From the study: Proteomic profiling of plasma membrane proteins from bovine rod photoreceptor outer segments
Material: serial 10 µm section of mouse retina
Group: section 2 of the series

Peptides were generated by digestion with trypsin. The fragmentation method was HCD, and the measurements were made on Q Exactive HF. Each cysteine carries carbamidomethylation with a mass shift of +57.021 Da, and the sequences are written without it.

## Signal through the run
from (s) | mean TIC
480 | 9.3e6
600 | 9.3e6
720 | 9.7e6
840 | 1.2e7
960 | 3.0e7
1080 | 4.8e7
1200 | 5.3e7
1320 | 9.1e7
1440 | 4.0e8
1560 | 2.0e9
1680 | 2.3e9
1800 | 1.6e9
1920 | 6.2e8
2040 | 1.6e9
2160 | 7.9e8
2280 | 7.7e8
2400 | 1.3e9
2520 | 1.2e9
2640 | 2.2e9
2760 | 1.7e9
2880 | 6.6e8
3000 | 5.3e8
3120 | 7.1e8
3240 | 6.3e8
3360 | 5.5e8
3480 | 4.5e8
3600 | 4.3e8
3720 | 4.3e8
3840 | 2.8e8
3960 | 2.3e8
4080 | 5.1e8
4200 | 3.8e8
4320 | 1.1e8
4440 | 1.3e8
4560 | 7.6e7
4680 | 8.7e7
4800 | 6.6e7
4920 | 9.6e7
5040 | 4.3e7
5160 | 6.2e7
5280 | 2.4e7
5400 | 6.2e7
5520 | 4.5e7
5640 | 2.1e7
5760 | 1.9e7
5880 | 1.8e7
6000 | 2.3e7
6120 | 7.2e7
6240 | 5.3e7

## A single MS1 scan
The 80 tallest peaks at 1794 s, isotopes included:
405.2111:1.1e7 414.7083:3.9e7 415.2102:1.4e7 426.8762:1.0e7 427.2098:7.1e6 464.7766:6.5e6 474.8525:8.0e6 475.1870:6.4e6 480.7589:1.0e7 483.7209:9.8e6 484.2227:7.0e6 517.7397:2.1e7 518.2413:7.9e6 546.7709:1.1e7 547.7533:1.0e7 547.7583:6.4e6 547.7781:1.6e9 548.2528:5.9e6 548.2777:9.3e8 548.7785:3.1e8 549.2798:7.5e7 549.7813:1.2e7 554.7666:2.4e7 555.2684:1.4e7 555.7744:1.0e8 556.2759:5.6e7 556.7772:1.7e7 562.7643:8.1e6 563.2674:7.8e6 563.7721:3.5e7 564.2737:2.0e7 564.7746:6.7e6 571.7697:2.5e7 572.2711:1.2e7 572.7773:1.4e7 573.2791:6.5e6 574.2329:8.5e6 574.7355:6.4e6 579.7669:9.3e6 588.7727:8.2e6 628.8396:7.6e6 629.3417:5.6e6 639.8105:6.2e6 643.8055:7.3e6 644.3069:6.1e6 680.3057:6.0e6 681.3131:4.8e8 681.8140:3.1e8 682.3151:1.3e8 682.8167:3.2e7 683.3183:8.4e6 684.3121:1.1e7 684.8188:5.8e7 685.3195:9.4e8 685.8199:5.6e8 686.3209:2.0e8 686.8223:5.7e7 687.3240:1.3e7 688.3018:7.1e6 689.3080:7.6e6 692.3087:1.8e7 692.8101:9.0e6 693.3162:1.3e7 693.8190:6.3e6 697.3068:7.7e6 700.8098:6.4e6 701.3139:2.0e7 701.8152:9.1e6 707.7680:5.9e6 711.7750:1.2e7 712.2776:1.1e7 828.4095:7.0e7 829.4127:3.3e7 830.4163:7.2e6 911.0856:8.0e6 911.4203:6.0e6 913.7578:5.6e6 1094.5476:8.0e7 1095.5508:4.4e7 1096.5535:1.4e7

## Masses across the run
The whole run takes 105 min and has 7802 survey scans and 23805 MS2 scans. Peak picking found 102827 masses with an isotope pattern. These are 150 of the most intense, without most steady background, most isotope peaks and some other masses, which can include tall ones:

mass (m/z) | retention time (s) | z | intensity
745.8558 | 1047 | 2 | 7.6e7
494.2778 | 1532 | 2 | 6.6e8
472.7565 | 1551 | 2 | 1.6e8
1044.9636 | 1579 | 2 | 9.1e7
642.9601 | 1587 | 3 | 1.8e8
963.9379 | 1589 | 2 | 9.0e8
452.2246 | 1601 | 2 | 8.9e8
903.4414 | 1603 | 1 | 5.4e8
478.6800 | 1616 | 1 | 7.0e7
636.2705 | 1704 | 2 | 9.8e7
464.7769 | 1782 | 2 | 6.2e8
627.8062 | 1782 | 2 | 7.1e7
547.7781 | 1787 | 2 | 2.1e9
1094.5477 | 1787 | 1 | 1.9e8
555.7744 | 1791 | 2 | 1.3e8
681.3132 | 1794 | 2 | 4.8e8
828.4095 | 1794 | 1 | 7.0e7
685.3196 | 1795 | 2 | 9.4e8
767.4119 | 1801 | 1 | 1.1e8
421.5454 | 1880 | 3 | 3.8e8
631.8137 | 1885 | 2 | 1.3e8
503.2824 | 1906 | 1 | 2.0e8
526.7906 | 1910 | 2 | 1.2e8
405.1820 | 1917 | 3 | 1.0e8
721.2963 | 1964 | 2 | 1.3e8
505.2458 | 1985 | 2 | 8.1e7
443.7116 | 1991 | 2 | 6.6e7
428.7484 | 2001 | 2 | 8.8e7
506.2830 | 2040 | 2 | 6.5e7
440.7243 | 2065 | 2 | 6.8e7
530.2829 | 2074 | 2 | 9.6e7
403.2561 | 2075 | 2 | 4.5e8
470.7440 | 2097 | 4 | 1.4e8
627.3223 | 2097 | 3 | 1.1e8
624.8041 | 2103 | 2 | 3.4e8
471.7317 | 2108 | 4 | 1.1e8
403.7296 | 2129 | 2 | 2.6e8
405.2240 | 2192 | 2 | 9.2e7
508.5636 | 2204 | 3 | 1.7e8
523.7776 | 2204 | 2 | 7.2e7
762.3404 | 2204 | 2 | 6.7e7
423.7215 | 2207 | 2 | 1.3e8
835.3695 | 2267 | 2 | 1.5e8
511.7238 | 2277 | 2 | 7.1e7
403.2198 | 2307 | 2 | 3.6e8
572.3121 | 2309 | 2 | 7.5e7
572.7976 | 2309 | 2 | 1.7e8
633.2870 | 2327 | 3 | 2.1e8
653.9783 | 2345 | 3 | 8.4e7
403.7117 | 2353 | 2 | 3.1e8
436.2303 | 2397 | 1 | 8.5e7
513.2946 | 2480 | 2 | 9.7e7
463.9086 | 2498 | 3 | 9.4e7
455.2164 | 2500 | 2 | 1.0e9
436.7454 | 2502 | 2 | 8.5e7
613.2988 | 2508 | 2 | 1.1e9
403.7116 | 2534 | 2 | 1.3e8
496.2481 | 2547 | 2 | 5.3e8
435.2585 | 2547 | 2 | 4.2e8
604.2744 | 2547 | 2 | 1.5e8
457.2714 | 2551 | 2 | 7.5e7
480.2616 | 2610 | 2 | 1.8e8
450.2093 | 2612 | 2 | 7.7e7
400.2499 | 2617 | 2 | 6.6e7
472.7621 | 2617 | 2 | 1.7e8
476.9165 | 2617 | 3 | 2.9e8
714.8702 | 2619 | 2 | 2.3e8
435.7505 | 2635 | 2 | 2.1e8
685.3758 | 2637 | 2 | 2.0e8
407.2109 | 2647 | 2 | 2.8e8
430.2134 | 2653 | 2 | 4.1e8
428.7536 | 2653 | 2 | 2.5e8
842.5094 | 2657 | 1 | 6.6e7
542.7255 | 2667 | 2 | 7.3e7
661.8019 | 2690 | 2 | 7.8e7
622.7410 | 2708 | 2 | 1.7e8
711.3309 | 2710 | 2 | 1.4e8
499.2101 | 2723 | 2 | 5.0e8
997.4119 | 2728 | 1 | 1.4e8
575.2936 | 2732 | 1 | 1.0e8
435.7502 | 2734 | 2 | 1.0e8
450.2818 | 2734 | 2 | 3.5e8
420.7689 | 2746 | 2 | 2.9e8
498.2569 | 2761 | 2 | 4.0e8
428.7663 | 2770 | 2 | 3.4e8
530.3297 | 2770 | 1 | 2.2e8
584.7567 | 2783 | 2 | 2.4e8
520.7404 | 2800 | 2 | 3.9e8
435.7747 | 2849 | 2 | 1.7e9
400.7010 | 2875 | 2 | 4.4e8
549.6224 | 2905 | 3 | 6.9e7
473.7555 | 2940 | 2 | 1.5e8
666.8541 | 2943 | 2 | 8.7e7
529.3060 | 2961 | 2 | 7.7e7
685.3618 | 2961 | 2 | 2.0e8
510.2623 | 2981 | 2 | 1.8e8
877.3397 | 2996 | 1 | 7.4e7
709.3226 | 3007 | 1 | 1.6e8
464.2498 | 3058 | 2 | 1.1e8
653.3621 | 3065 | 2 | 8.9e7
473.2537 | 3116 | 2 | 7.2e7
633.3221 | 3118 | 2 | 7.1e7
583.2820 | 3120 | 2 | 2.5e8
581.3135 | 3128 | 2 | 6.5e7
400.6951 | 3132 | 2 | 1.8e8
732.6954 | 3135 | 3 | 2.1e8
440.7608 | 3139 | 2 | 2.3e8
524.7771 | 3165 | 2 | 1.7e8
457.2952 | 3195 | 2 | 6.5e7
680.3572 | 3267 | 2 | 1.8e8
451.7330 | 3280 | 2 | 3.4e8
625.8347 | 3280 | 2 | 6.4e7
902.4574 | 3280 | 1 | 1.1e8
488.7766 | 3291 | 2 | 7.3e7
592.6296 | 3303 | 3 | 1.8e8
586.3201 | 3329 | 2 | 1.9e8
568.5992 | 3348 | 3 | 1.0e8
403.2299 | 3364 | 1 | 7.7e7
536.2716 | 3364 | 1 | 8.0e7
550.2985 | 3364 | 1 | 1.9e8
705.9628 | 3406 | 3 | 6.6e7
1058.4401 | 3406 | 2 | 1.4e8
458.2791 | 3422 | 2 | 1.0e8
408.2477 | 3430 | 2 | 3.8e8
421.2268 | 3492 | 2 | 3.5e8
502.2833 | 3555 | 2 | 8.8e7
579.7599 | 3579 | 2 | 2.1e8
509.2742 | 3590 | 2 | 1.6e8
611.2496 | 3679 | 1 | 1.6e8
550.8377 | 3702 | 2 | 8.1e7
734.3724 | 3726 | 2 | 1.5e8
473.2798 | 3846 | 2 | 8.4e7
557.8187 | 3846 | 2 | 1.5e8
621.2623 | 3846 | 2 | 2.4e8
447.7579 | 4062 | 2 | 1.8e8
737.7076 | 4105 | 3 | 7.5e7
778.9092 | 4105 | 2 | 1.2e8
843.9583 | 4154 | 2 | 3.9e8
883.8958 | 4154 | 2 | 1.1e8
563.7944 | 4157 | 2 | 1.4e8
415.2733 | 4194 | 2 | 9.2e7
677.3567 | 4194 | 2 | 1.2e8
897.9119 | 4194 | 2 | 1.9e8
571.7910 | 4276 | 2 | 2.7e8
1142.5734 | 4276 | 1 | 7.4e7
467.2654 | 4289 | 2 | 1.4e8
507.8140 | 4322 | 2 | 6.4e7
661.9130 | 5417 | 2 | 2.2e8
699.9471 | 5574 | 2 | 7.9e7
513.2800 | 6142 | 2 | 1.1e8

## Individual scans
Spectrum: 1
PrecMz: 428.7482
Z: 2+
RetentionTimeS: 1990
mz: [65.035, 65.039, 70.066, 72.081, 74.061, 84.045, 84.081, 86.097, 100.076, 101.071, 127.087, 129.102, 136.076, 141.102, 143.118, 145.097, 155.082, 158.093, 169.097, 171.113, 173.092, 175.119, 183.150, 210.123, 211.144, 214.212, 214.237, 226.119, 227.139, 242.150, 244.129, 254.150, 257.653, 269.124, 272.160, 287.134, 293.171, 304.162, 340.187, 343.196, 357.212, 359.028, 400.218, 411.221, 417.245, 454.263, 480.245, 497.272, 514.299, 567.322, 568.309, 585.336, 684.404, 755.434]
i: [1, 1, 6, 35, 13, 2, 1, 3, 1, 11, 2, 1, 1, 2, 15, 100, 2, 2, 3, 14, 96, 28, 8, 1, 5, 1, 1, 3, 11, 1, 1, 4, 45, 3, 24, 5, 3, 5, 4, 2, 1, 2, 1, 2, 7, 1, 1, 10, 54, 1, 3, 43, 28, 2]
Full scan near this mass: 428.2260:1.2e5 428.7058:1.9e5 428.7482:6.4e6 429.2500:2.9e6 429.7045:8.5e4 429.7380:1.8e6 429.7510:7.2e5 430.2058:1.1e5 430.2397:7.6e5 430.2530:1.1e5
Assignment: TAVAPIER
Reliability: 99%
Peak identities: 175.119 y1+ | 304.162 y2+ | 417.245 y3+ | 514.299 y4+ | 257.653 y4++ | 585.336 y5+ | 293.171 y5++ | 684.404 y6+ | 755.434 y7+ | 173.092 b2+ | 272.160 b3+ | 343.196 b4+ | 158.093 y1-NH3+ | 287.134 y2-NH3+ | 400.218 y3-NH3+ | 497.272 y4-NH3+ | 567.322 y5-H2O+ | 568.309 y5-NH3+ | 155.082 b2-H2O+ | 254.150 b3-H2O+ | 74.061 a1+ | 145.097 a2+ | 141.102 AP-CO internal | 143.118 AV-CO internal | 169.097 AP internal | 171.113 AV internal | 183.150 PI-CO internal | 211.144 PI internal | 242.150 AVA internal | 340.187 PIE internal | 411.221 APIE internal | 70.066 Imm-P | 72.081 Imm-V | 84.045 Imm-E-H2O | 86.097 Imm-L/I

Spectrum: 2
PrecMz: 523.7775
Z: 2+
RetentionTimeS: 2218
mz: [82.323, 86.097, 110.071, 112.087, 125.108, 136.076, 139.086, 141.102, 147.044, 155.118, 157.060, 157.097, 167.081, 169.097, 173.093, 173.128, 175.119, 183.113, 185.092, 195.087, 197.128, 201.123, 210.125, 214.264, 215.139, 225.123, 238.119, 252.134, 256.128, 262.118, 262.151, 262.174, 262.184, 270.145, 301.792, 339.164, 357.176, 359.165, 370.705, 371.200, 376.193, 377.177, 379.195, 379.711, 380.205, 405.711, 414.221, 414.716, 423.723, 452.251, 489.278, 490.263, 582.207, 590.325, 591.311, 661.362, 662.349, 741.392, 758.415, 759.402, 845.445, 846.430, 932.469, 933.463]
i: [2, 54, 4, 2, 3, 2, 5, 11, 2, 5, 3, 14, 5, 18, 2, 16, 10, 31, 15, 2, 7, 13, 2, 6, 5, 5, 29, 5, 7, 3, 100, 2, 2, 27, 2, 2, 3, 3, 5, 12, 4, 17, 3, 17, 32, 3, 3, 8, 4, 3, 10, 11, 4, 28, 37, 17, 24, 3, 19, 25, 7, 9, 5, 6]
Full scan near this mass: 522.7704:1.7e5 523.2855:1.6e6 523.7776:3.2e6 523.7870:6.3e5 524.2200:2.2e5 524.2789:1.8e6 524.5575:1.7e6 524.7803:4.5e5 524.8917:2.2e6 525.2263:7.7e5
Assignment: LSSPATLN(deam)SR
Reliability: 95%
Peak identities: 175.119 y1+ | 262.151 y2+ | 377.177 y3+ | 490.263 y4+ | 591.311 y5+ | 662.349 y6+ | 759.402 y7+ | 380.205 y7++ | 846.430 y8+ | 423.723 y8++ | 933.463 y9+ | 201.123 b2+ | 359.165 y3-H2O+ | 741.392 y7-H2O+ | 371.200 y7-H2O++ | 414.716 y8-H2O++ | 183.113 b2-H2O+ | 270.145 b3-H2O+ | 173.128 a2+ | 141.102 PA-CO internal | 157.097 SP-CO internal | 167.081 SP-H2O internal | 169.097 PA internal | 173.093 AT internal | 185.092 SP internal | 197.128 TL-H2O internal | 215.139 TL internal | 238.119 SPA-H2O internal | 256.128 SPA internal | 357.176 SPAT internal | 86.097 Imm-L/I | 112.087 Imm-R-NH3

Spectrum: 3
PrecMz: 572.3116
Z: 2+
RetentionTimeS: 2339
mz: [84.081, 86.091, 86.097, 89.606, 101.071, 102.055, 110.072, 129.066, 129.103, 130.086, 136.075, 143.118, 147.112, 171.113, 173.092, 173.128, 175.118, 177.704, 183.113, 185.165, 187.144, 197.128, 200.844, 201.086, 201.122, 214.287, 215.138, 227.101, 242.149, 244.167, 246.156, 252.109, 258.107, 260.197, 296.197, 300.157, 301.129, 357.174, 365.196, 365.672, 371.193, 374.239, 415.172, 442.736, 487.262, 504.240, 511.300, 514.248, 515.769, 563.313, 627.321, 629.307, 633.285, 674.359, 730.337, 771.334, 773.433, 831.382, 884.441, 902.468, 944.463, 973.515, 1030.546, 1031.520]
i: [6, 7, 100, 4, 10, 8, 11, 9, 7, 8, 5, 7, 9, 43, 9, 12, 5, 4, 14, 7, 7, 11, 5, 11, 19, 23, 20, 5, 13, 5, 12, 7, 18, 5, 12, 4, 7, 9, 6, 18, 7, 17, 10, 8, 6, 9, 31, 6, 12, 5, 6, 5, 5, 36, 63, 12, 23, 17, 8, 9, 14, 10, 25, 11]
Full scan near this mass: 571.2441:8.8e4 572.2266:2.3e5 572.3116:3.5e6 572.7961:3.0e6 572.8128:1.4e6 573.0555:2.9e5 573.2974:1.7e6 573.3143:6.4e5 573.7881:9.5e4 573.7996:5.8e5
Assignment: IGAEVYHNLK
Reliability: 99%
Peak identities: 147.112 y1+ | 260.197 y2+ | 374.239 y3+ | 511.300 y4+ | 674.359 y5+ | 773.433 y6+ | 902.468 y7+ | 973.515 y8+ | 487.262 y8++ | 1030.546 y9+ | 515.769 y9++ | 171.113 b2+ | 242.149 b3+ | 371.193 b4+ | 884.441 b8+ | 129.103 y1-H2O+ | 130.086 y1-NH3+ | 442.736 y7-H2O++ | 143.118 a2+ | 563.313 prec-H2O++ | 101.071 GA-CO internal | 129.066 GA internal | 173.092 AE-CO internal | 201.086 AE internal | 252.109 HN internal | 258.107 GAE internal | 300.157 AEV internal | 301.129 YH internal | 365.196 HNL internal | 415.172 YHN internal | 84.081 Imm-K-NH3 | 86.097 Imm-L/I | 102.055 Imm-E | 110.072 Imm-H | 136.075 Imm-Y
Probable co-eluting peptide: VTLTPEEEAR [z=2] - 175.118 y1+ | 201.122 b2+ | 246.156 y2+ | 504.240 y4+ | 633.285 y5+ | 730.337 y6+ | 831.382 y7+ | 944.463 y8+

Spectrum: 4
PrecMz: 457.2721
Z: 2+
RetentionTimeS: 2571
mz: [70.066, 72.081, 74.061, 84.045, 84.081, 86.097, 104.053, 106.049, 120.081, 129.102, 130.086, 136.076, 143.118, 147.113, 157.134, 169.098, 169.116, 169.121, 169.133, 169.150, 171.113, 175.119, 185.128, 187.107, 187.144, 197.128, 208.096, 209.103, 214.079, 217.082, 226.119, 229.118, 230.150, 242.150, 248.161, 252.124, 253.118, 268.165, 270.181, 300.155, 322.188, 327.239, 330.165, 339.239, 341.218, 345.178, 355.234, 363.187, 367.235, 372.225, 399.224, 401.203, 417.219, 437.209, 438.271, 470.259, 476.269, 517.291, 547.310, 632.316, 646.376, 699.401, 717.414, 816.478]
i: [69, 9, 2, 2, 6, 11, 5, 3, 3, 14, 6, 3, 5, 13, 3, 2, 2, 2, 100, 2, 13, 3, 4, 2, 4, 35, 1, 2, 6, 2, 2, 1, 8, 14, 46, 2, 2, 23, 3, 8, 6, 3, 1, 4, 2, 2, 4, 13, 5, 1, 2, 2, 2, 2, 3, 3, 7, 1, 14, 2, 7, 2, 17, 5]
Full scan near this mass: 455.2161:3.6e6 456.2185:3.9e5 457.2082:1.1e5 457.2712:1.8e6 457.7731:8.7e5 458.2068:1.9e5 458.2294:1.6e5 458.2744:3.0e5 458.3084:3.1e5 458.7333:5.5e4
Assignment: PVAVALDTK
Reliability: 99%
Peak identities: 147.113 y1+ | 248.161 y2+ | 363.187 y3+ | 476.269 y4+ | 547.310 y5+ | 646.376 y6+ | 717.414 y7+ | 816.478 y8+ | 197.128 b2+ | 268.165 b3+ | 367.235 b4+ | 438.271 b5+ | 129.102 y1-H2O+ | 130.086 y1-NH3+ | 230.150 y2-H2O+ | 345.178 y3-H2O+ | 699.401 y7-H2O+ | 169.133 a2+ | 339.239 a4+ | 143.118 VA-CO internal | 157.134 AL-CO internal | 171.113 VA internal | 185.128 AL internal | 217.082 DT internal | 229.118 LD internal | 242.150 AVA internal | 270.181 VAV internal | 300.155 ALD internal | 330.165 LDT internal | 341.218 VAVA internal | 355.234 AVAL internal | 399.224 VALD internal | 401.203 ALDT internal | 70.066 Imm-P | 72.081 Imm-V | 74.061 Imm-T | 84.081 Imm-K-NH3 | 86.097 Imm-L/I

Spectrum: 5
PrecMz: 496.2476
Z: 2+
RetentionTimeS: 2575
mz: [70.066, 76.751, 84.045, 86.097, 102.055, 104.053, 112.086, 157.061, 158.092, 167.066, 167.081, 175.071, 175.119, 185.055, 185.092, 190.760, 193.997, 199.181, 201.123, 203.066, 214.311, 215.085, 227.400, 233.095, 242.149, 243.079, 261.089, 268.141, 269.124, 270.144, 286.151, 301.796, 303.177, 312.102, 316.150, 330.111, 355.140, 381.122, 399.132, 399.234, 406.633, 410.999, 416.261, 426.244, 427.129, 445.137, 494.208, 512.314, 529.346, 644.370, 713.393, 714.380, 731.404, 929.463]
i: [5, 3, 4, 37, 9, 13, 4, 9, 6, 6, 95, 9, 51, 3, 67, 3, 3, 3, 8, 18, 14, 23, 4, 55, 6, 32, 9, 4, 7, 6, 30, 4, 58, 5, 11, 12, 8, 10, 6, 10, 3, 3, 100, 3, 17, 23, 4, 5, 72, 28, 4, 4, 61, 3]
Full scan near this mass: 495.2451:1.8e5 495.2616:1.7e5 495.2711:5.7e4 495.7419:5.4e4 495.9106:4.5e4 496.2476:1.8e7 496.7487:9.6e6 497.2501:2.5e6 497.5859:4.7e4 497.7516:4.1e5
Assignment: EMSDIIQR
Reliability: 99%
Peak identities: 175.119 y1+ | 303.177 y2+ | 416.261 y3+ | 529.346 y4+ | 644.370 y5+ | 731.404 y6+ | 261.089 b2+ | 158.092 y1-NH3+ | 286.151 y2-NH3+ | 399.234 y3-NH3+ | 512.314 y4-NH3+ | 713.393 y6-H2O+ | 714.380 y6-NH3+ | 243.079 b2-H2O+ | 330.111 b3-H2O+ | 445.137 b4-H2O+ | 102.055 a1+ | 233.095 a2+ | 175.071 SD-CO internal | 185.055 SD-H2O internal | 203.066 SD internal | 242.149 IQ internal | 316.150 SDI internal | 84.045 Imm-E-H2O | 86.097 Imm-L/I | 104.053 Imm-M | 112.086 Imm-R-NH3

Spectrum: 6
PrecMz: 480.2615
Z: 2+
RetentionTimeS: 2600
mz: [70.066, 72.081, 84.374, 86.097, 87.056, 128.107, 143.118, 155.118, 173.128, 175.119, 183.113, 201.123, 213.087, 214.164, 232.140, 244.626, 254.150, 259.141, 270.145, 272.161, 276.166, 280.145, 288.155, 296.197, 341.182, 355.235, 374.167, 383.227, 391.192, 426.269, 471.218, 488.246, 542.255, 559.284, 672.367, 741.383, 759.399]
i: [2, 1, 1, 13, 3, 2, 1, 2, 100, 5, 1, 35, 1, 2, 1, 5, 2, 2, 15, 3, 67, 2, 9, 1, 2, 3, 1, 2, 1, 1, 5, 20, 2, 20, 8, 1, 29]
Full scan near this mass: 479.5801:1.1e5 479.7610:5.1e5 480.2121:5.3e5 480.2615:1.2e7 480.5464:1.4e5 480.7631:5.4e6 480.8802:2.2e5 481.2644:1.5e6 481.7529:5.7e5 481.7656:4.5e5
Assignment: SLSTPPTTR
Reliability: 90%
Peak identities: 175.119 y1+ | 276.166 y2+ | 672.367 y6+ | 759.399 y7+ | 201.123 b2+ | 288.155 b3+ | 259.141 y2-NH3+ | 741.383 y7-H2O+ | 183.113 b2-H2O+ | 270.145 b3-H2O+ | 173.128 a2+ | 70.066 Imm-P | 86.097 Imm-L/I

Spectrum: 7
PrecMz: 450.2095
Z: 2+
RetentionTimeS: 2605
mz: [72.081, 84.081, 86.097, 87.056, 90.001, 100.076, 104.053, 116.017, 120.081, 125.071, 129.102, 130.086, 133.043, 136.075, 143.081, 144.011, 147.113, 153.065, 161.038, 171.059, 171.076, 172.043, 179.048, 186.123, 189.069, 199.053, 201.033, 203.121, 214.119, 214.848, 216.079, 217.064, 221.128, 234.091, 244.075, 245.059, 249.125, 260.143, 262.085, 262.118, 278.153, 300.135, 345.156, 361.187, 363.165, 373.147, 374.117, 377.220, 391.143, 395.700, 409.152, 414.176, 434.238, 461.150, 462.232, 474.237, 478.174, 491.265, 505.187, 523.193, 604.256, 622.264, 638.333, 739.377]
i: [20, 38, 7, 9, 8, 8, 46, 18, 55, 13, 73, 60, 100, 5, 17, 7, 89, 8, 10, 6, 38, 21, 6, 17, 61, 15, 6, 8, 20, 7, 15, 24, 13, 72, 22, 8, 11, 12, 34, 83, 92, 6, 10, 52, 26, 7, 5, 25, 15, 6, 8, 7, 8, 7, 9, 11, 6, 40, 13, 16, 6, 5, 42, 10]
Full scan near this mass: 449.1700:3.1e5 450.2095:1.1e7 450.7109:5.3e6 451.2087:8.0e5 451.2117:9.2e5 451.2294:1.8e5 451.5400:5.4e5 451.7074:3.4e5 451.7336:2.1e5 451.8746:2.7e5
Assignment: CTFNVMK
Reliability: 99%
Peak identities: 147.113 y1+ | 278.153 y2+ | 377.220 y3+ | 491.265 y4+ | 638.333 y5+ | 739.377 y6+ | 262.085 b2+ | 409.152 b3+ | 523.193 b4+ | 622.264 b5+ | 129.102 y1-H2O+ | 130.086 y1-NH3+ | 260.143 y2-H2O+ | 474.237 y4-NH3+ | 361.187 y6-H2O++ | 244.075 b2-H2O+ | 391.143 b3-H2O+ | 505.187 b4-H2O+ | 604.256 b5-H2O+ | 133.043 a1+ | 234.091 a2+ | 186.123 NV-CO internal | 214.119 NV internal | 221.128 TF-CO internal | 249.125 TF internal | 262.118 FN internal | 345.156 NVM internal | 363.165 TFN internal | 462.232 TFNV internal | 72.081 Imm-V | 84.081 Imm-K-NH3 | 87.056 Imm-N | 104.053 Imm-M | 120.081 Imm-F

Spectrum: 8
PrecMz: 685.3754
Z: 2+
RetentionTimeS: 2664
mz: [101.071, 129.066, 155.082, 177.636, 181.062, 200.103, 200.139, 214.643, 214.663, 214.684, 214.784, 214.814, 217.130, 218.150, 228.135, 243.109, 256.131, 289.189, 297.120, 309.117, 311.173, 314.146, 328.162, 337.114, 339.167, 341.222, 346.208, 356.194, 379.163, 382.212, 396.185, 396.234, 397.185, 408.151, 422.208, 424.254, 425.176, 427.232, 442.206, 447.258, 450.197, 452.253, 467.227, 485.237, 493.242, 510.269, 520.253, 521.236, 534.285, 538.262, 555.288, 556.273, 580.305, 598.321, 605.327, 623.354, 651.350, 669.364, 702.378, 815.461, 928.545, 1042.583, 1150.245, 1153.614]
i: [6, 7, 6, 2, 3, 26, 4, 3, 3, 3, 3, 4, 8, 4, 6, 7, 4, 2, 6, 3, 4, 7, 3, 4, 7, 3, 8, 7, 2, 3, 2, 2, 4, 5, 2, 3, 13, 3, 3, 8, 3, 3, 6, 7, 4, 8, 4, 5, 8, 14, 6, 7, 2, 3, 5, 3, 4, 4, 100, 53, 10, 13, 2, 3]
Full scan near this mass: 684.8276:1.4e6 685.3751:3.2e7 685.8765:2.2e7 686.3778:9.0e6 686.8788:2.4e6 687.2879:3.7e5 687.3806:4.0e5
Assignment: GAAQNIIPASTGAAK
Reliability: 99%
Peak identities: 218.150 y2+ | 289.189 y3+ | 346.208 y4+ | 447.258 y5+ | 534.285 y6+ | 605.327 y7+ | 702.378 y8+ | 815.461 y9+ | 928.545 y10+ | 1042.583 y11+ | 129.066 b2+ | 200.103 b3+ | 328.162 b4+ | 442.206 b5+ | 555.288 b6+ | 200.139 y2-H2O+ | 1153.614 y12-NH3+ | 425.176 b5-NH3+ | 538.262 b6-NH3+ | 651.350 b7-NH3+ | 101.071 a2+ | 228.135 NI internal | 243.109 QN internal | 256.131 PAS internal | 314.146 AQN internal | 341.222 NII internal | 356.194 QNI internal | 427.232 AQNI internal | 485.237 PASTGA internal

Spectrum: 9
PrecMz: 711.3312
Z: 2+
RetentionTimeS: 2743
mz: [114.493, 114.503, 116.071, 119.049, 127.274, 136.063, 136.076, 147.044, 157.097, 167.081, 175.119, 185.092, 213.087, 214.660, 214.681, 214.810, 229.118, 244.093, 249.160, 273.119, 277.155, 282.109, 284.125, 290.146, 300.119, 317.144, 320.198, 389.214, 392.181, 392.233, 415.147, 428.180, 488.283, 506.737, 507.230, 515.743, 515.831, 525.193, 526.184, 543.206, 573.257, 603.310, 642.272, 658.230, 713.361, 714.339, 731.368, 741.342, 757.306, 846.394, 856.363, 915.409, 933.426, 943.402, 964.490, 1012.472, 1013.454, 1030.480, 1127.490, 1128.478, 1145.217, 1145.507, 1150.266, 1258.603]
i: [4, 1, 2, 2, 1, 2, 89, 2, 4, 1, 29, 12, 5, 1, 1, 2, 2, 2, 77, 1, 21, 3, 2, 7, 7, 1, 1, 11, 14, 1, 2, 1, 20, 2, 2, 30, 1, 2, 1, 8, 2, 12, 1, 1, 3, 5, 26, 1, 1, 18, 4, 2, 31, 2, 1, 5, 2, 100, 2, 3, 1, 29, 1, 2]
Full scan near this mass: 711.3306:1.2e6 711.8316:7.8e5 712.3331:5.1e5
Assignment: YLDPSDQDVVDR
Reliability: 99%
Peak identities: 175.119 y1+ | 290.146 y2+ | 389.214 y3+ | 488.283 y4+ | 603.310 y5+ | 731.368 y6+ | 846.394 y7+ | 933.426 y8+ | 1030.480 y9+ | 515.743 y9++ | 1145.507 y10+ | 573.257 y10++ | 277.155 b2+ | 392.181 b3+ | 273.119 y2-NH3+ | 713.361 y6-H2O+ | 714.339 y6-NH3+ | 915.409 y8-H2O+ | 1012.472 y9-H2O+ | 1013.454 y9-NH3+ | 506.737 y9-H2O++ | 507.230 y9-NH3++ | 1127.490 y10-H2O+ | 1128.478 y10-NH3+ | 249.160 a2+ | 157.097 PS-CO internal | 167.081 PS-H2O internal | 185.092 PS internal | 213.087 DP internal | 229.118 LD internal | 244.093 DQ internal | 282.109 DPS-H2O internal | 300.119 DPS internal | 415.147 DPSD internal | 428.180 PSDQ internal | 543.206 PSDQD internal | 642.272 PSDQDV internal | 136.076 Imm-Y

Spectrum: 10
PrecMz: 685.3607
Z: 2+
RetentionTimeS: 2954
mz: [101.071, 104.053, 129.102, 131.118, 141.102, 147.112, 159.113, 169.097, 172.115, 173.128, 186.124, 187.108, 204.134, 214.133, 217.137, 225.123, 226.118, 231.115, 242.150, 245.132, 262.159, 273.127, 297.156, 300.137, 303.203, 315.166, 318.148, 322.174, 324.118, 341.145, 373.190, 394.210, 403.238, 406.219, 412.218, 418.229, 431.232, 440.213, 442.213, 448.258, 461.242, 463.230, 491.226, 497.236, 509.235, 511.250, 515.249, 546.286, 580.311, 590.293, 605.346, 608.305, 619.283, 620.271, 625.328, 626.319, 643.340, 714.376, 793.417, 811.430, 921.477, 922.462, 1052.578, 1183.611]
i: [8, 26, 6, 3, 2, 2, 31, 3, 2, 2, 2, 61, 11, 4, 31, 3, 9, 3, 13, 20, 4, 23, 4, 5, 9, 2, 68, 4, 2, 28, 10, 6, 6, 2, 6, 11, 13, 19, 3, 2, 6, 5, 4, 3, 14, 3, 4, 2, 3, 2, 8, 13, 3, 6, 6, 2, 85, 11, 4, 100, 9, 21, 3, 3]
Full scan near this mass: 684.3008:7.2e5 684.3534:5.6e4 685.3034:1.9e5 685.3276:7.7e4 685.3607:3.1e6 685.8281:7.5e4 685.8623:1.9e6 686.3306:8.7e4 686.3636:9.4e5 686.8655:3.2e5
Assignment: SVMLQPAPQDVGK
Reliability: 99%
Peak identities: 147.112 y1+ | 204.134 y2+ | 303.203 y3+ | 418.229 y4+ | 546.286 y5+ | 643.340 y6+ | 322.174 y6++ | 714.376 y7+ | 811.430 y8+ | 406.219 y8++ | 1052.578 y10+ | 1183.611 y11+ | 187.108 b2+ | 318.148 b3+ | 431.232 b4+ | 129.102 y1-H2O+ | 186.124 y2-H2O+ | 625.328 y6-H2O+ | 626.319 y6-NH3+ | 793.417 y8-H2O+ | 921.477 y9-H2O+ | 922.462 y9-NH3+ | 461.242 y9-H2O++ | 169.097 b2-H2O+ | 300.137 b3-H2O+ | 159.113 a2+ | 403.238 a4+ | 217.137 ML-CO internal | 226.118 QP internal | 231.115 VM internal | 242.150 LQ internal | 245.132 ML internal | 297.156 QPA internal | 341.145 PQD internal | 373.190 MLQ internal | 394.210 QPAP internal | 440.213 PQDV internal | 497.236 PQDVG internal | 509.235 PAPQD internal | 608.305 PAPQDV internal | 101.071 Imm-Q | 104.053 Imm-M

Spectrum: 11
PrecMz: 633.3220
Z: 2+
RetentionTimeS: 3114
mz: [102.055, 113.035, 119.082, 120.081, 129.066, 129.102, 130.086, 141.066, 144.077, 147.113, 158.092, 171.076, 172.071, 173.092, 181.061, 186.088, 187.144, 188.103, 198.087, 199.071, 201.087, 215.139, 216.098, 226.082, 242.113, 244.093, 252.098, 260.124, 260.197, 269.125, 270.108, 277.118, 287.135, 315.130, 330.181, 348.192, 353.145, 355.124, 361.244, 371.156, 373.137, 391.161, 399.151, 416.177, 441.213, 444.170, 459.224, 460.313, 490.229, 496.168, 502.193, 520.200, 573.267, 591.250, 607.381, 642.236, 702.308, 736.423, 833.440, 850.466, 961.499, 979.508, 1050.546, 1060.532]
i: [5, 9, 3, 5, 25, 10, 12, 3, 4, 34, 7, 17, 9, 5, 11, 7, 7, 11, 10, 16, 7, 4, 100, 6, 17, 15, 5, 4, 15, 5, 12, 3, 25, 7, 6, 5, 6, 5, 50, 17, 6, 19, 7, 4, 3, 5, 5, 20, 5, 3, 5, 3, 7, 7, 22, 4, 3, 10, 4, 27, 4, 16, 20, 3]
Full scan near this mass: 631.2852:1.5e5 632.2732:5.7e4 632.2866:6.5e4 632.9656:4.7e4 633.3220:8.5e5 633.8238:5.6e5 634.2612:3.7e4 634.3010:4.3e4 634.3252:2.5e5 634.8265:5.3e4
Assignment: TNAENEFVTIK
Reliability: 99%
Peak identities: 147.113 y1+ | 260.197 y2+ | 361.244 y3+ | 460.313 y4+ | 607.381 y5+ | 736.423 y6+ | 850.466 y7+ | 979.508 y8+ | 1050.546 y9+ | 216.098 b2+ | 287.135 b3+ | 416.177 b4+ | 129.102 y1-H2O+ | 130.086 y1-NH3+ | 833.440 y7-NH3+ | 961.499 y8-H2O+ | 198.087 b2-H2O+ | 199.071 b2-NH3+ | 269.125 b3-H2O+ | 270.108 b3-NH3+ | 399.151 b4-NH3+ | 642.236 b6-NH3+ | 188.103 a2+ | 158.092 NA-CO internal | 173.092 AE-CO internal | 186.088 NA internal | 187.144 TI-CO internal | 201.087 AE internal | 215.139 TI internal | 226.082 EN-H2O internal | 244.093 EN internal | 277.118 EF internal | 315.130 NAE internal | 330.181 FVT-H2O internal | 348.192 FVT internal | 355.124 ENE-H2O internal | 373.137 ENE internal | 391.161 NEF internal | 444.170 AENE internal | 490.229 NEFV internal | 520.200 ENEF internal | 102.055 Imm-E | 120.081 Imm-F

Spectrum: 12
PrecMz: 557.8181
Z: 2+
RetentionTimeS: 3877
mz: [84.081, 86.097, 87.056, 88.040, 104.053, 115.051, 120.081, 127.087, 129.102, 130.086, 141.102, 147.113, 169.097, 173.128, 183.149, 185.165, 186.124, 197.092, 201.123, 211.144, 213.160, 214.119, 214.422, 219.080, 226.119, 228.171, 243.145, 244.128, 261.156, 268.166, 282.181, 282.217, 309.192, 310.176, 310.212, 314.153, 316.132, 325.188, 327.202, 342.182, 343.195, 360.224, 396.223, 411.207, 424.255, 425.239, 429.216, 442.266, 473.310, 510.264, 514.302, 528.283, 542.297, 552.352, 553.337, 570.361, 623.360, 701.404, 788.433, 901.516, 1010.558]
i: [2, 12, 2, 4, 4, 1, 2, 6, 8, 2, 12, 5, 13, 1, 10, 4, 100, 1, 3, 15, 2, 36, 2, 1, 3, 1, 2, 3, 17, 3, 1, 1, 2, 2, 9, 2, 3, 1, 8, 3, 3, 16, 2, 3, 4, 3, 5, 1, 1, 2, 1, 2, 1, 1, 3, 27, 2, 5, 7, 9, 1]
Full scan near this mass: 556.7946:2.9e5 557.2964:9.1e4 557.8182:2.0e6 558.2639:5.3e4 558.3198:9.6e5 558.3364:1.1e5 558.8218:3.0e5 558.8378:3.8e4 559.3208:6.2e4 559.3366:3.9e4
Assignment: NVLSMPIVNK
Reliability: 99%
Peak identities: 147.113 y1+ | 261.156 y2+ | 360.224 y3+ | 473.310 y4+ | 570.361 y5+ | 701.404 y6+ | 788.433 y7+ | 901.516 y8+ | 214.119 b2+ | 327.202 b3+ | 129.102 y1-H2O+ | 130.086 y1-NH3+ | 243.145 y2-H2O+ | 244.128 y2-NH3+ | 343.195 y3-NH3+ | 553.337 y5-NH3+ | 197.092 b2-NH3+ | 309.192 b3-H2O+ | 310.176 b3-NH3+ | 396.223 b4-H2O+ | 87.056 a1+ | 186.124 a2+ | 173.128 LS-CO internal | 183.149 PI-CO internal | 185.165 VL-CO internal | 201.123 LS internal | 211.144 PI internal | 213.160 VL internal | 219.080 SM internal | 310.212 PIV internal | 316.132 SMP internal | 342.182 MPI internal | 424.255 PIVN internal | 429.216 LSMP internal | 84.081 Imm-K-NH3 | 86.097 Imm-L/I | 104.053 Imm-M

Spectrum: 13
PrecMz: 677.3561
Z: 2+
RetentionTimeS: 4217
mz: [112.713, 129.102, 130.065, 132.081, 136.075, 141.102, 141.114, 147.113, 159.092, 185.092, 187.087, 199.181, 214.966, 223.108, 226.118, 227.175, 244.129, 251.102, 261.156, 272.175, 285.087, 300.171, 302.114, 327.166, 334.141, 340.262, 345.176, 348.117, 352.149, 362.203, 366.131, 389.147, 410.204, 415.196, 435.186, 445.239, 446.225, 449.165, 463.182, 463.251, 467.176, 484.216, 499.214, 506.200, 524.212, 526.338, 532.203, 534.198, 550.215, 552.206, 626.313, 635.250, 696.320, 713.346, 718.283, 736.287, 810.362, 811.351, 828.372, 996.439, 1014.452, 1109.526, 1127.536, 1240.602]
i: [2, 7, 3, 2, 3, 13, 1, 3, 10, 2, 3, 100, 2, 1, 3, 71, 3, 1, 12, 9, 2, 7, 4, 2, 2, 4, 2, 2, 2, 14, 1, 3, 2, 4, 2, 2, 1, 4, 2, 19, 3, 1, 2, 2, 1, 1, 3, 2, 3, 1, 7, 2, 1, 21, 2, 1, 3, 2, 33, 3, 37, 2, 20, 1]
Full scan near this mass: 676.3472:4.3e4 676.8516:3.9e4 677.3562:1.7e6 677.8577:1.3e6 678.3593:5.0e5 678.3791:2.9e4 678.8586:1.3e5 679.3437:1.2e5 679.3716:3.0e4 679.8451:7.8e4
Assignment: LIIWDSYTTNK
Reliability: 99%
Peak identities: 147.113 y1+ | 261.156 y2+ | 362.203 y3+ | 463.251 y4+ | 626.313 y5+ | 713.346 y6+ | 828.372 y7+ | 1014.452 y8+ | 1127.536 y9+ | 227.175 b2+ | 340.262 b3+ | 526.338 b4+ | 129.102 y1-H2O+ | 244.129 y2-NH3+ | 345.176 y3-NH3+ | 445.239 y4-H2O+ | 446.225 y4-NH3+ | 696.320 y6-NH3+ | 810.362 y7-H2O+ | 811.351 y7-NH3+ | 996.439 y8-H2O+ | 499.214 y8-NH3++ | 1109.526 y9-H2O+ | 199.181 a2+ | 223.108 SY-CO internal | 251.102 SY internal | 272.175 IW-CO internal | 300.171 IW internal | 302.114 WD internal | 334.141 SYT-H2O internal | 348.117 DSY-H2O internal | 352.149 SYT internal | 366.131 DSY internal | 389.147 WDS internal | 415.196 IWD internal | 467.176 DSYT internal | 552.206 WDSY internal | 136.075 Imm-Y | 159.092 Imm-W

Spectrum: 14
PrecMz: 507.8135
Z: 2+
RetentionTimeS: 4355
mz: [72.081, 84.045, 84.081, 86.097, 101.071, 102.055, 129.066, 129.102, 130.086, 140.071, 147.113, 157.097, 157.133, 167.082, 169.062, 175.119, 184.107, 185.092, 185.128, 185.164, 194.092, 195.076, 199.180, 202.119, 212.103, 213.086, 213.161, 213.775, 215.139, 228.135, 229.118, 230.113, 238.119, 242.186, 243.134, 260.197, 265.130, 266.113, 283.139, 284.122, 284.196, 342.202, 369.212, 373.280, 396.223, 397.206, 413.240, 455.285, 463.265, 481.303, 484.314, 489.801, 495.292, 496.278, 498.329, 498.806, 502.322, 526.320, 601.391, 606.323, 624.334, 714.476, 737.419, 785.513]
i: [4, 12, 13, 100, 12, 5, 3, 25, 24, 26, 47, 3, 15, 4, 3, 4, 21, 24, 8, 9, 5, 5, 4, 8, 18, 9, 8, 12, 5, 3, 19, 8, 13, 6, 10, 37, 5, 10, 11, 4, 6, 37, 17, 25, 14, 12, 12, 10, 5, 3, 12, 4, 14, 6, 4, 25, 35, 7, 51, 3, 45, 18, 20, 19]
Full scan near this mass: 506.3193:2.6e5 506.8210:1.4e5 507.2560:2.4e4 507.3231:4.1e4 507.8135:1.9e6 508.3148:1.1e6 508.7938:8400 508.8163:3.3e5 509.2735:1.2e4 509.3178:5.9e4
Assignment: QTALVELLK
Reliability: 99%
Peak identities: 147.113 y1+ | 260.197 y2+ | 373.280 y3+ | 502.322 y4+ | 601.391 y5+ | 714.476 y6+ | 785.513 y7+ | 230.113 b2+ | 129.102 y1-H2O+ | 130.086 y1-NH3+ | 242.186 y2-H2O+ | 484.314 y4-H2O+ | 212.103 b2-H2O+ | 213.086 b2-NH3+ | 283.139 b3-H2O+ | 284.122 b3-NH3+ | 396.223 b4-H2O+ | 397.206 b4-NH3+ | 495.292 b5-H2O+ | 496.278 b5-NH3+ | 624.334 b6-H2O+ | 737.419 b7-H2O+ | 101.071 a1+ | 202.119 a2+ | 498.806 prec-H2O++ | 157.133 AL-CO internal | 185.128 AL internal | 185.164 LV-CO internal | 213.161 LV internal | 215.139 EL-CO internal | 229.118 VE internal | 243.134 EL internal | 284.196 ALV internal | 342.202 LVE internal | 413.240 ALVE internal | 455.285 LVEL internal | 72.081 Imm-V | 84.045 Imm-E-H2O | 84.081 Imm-K-NH3 | 86.097 Imm-L/I | 102.055 Imm-E

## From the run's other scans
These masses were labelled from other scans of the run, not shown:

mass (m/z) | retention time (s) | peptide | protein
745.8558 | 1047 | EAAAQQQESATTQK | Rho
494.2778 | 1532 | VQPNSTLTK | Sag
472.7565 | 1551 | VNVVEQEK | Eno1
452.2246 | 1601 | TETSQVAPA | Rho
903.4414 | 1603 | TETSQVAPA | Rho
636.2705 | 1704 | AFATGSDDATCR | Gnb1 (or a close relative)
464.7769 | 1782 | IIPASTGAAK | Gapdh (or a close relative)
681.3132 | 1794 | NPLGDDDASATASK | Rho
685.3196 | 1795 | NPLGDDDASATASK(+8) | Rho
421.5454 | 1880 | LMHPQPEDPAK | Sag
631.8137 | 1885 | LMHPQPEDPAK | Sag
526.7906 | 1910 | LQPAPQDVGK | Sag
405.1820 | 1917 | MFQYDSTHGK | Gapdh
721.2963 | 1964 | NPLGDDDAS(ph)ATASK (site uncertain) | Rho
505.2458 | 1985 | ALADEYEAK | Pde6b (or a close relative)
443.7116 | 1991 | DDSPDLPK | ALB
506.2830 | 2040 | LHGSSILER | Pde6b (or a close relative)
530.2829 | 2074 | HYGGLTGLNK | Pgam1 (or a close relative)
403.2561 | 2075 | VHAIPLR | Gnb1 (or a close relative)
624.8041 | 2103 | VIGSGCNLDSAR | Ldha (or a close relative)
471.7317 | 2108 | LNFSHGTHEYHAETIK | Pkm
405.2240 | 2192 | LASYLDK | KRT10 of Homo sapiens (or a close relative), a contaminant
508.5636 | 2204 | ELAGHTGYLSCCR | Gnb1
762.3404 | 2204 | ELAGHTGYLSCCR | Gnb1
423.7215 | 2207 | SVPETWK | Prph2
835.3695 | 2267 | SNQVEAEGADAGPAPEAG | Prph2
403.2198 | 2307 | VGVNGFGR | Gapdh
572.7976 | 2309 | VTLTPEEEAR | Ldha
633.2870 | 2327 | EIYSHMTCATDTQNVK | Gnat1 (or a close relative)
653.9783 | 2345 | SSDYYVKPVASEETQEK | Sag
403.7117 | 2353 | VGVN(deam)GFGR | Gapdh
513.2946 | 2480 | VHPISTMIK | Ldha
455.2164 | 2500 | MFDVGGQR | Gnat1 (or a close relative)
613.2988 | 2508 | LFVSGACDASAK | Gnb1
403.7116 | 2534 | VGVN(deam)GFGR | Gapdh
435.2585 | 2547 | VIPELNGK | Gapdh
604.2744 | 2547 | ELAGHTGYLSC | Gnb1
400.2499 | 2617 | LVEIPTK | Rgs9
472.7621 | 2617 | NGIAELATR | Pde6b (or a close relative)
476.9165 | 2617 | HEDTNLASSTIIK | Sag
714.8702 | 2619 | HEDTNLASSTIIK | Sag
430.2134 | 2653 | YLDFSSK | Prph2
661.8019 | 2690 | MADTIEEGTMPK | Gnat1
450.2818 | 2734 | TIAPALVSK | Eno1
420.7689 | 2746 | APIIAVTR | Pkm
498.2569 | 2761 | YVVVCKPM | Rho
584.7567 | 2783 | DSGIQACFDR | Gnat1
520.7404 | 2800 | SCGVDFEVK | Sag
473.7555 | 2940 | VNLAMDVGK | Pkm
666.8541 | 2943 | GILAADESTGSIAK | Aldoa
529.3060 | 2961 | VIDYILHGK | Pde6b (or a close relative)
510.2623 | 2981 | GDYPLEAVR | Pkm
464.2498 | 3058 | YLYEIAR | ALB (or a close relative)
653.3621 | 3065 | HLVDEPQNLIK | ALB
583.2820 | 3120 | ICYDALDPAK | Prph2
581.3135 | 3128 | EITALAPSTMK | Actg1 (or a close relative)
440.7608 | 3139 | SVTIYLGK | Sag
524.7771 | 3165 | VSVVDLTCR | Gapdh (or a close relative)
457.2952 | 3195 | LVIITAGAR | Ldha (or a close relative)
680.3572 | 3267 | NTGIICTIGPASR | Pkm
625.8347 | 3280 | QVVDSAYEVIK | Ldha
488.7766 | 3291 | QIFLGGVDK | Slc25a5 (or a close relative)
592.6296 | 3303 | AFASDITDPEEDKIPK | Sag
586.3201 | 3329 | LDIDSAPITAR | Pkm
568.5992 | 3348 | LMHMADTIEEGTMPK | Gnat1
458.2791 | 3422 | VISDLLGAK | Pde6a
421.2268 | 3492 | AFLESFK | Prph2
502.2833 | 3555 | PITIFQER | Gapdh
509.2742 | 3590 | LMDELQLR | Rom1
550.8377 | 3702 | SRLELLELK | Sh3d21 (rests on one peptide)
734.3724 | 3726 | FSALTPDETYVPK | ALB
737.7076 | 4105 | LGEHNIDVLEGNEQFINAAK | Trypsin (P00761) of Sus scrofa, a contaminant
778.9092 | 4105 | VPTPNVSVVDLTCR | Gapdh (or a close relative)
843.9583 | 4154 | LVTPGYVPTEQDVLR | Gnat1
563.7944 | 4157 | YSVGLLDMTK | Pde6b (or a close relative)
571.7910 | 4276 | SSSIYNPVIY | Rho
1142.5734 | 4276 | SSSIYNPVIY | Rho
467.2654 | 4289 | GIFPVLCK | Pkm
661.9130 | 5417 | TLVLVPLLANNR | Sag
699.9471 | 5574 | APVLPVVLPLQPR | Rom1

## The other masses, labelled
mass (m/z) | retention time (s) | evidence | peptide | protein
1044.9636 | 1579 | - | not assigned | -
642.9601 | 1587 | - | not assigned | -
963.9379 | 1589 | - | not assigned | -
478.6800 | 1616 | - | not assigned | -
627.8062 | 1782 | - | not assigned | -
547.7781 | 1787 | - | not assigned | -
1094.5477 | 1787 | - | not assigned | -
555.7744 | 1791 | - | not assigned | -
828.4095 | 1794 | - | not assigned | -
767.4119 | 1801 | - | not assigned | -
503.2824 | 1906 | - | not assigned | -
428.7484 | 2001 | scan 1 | TAVAPIER | Slc25a4 (or a close relative)
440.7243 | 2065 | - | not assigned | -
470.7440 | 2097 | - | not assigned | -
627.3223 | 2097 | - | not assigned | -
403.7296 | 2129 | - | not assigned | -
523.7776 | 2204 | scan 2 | LSSPATLN(deam)SR | Trypsin (P00761) of Sus scrofa, a contaminant
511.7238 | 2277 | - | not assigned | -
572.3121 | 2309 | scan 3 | IGAEVYHNLK | Eno1
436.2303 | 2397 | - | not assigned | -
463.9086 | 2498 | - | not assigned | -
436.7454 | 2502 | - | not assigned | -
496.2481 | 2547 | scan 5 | EMSDIIQR | Gnat1
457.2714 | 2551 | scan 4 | PVAVALDTK | Pkm
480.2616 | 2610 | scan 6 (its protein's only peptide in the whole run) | SLSTPPTTR | EXO1 (rests on one peptide)
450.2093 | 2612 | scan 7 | CTFNVMK | Pde6a
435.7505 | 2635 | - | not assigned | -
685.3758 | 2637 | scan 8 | GAAQNIIPASTGAAK | Gapdh
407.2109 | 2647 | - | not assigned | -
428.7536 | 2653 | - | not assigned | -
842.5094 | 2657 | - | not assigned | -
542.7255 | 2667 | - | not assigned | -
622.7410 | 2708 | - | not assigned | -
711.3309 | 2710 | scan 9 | YLDPSDQDVVDR | Rom1
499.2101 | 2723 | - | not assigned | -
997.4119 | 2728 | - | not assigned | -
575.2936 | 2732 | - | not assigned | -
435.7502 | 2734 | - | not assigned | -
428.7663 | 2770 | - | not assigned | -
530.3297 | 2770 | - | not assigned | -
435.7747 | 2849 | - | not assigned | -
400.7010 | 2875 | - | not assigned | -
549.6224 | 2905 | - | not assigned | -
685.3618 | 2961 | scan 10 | SVMLQPAPQDVGK | Sag
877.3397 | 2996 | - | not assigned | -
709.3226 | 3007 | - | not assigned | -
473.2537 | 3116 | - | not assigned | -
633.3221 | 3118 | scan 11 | TNAENEFVTIK | KRT1 of Homo sapiens (or a close relative), a contaminant
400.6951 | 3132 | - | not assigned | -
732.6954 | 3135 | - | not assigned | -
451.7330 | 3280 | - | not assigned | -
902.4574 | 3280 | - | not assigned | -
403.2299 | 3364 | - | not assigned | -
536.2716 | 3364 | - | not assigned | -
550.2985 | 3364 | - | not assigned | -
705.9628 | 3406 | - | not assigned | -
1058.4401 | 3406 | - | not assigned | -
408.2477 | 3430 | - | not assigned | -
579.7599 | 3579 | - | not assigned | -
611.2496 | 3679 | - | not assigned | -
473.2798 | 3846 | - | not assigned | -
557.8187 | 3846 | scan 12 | NVLSMPIVNK | Pde6b (or a close relative)
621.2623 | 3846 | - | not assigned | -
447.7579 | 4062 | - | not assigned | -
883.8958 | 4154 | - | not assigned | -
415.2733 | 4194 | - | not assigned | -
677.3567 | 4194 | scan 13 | LIIWDSYTTNK | Gnb1 (or a close relative)
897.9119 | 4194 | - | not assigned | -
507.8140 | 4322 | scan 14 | QTALVELLK | ALB
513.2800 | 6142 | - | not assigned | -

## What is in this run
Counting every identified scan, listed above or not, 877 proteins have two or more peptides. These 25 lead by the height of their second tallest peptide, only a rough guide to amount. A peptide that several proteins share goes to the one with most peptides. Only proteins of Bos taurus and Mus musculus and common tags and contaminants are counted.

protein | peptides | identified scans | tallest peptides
Guanine nucleotide-binding protein G(I)/G(S)/G(T) subunit beta-1 (Gnb1, P62874) | 66 | 242 | 1.1e9 1.1e9 4.5e8
Trypsin (P00761, Sus scrofa), a common contaminant | 24 | 184 | 1.5e9 1.1e9 7.5e7
Rhodopsin (Rho, P15409) | 31 | 233 | 9.4e8 8.9e8 4.0e8
Guanine nucleotide-binding protein G(t) subunit alpha-1 (Gnat1, P20612) | 58 | 475 | 1.0e9 5.3e8 4.0e8
Glyceraldehyde-3-phosphate dehydrogenase (Gapdh, P16858) | 42 | 213 | 6.2e8 4.2e8 3.6e8
S-arrestin (Sag, P20443) | 93 | 371 | 6.6e8 3.9e8 3.8e8
Peripherin-2 (Prph2, P15499) | 18 | 92 | 4.1e8 3.5e8 2.5e8
Pyruvate kinase PKM (Pkm, P52480) | 66 | 182 | 2.9e8 1.9e8 1.8e8
L-lactate dehydrogenase A chain (Ldha, P06151) | 25 | 97 | 3.4e8 1.7e8 9.7e7
Alpha-enolase (Eno1, P17182) | 37 | 133 | 3.5e8 1.6e8 1.6e8
Rod cGMP-specific 3',5'-cyclic phosphodiesterase subunit beta (Pde6b, P23440) | 76 | 255 | 1.7e8 1.5e8 1.4e8
Albumin (ALB, P02769, Bos taurus) | 64 | 206 | 2.5e8 1.5e8 1.1e8
Rod outer segment membrane protein 1 (Rom1, P32958) | 19 | 95 | 1.6e8 1.4e8 7.9e7
Rod cGMP-specific 3',5'-cyclic phosphodiesterase subunit alpha (Pde6a, P27664) | 41 | 136 | 1.0e8 7.7e7 5.8e7
Keratin, type I cytoskeletal 10 (KRT10, P13645, Homo sapiens), a common contaminant | 29 | 67 | 9.2e7 7.3e7 6.0e7
Keratin, type II cytoskeletal 1 (KRT1, P04264, Homo sapiens), a common contaminant | 47 | 110 | 7.1e7 6.3e7 6.2e7
ADP/ATP translocase 2 (Slc25a5, P51881) | 8 | 19 | 7.3e7 6.3e7 3.4e7
ATP synthase F(1) complex subunit alpha, mitochondrial (Atp5f1a, Q03265) | 29 | 70 | 6.3e7 5.9e7 5.6e7
Rhodopsin kinase GRK1 (Grk1, Q9WVL4) | 36 | 138 | 6.0e7 5.6e7 4.3e7
Regulator of G-protein signaling 9 (Rgs9, O54828) | 30 | 68 | 6.6e7 5.2e7 3.8e7
ATP synthase F(1) complex catalytic subunit beta, mitochondrial (Atp5f1b, P56480) | 31 | 82 | 5.9e7 4.4e7 2.7e7
Malate dehydrogenase, cytoplasmic (Mdh1, P14152) | 11 | 25 | 5.2e7 4.4e7 3.9e7
Sodium/potassium-transporting ATPase subunit alpha-3 (Atp1a3, Q6PIC6) | 49 | 110 | 5.2e7 4.3e7 4.2e7
Retinal guanylyl cyclase 1 (Gucy2e, P52785) | 50 | 100 | 5.0e7 4.3e7 2.5e7
Fructose-bisphosphate aldolase A (Aldoa, P05064) | 34 | 66 | 8.7e7 4.3e7 4.2e7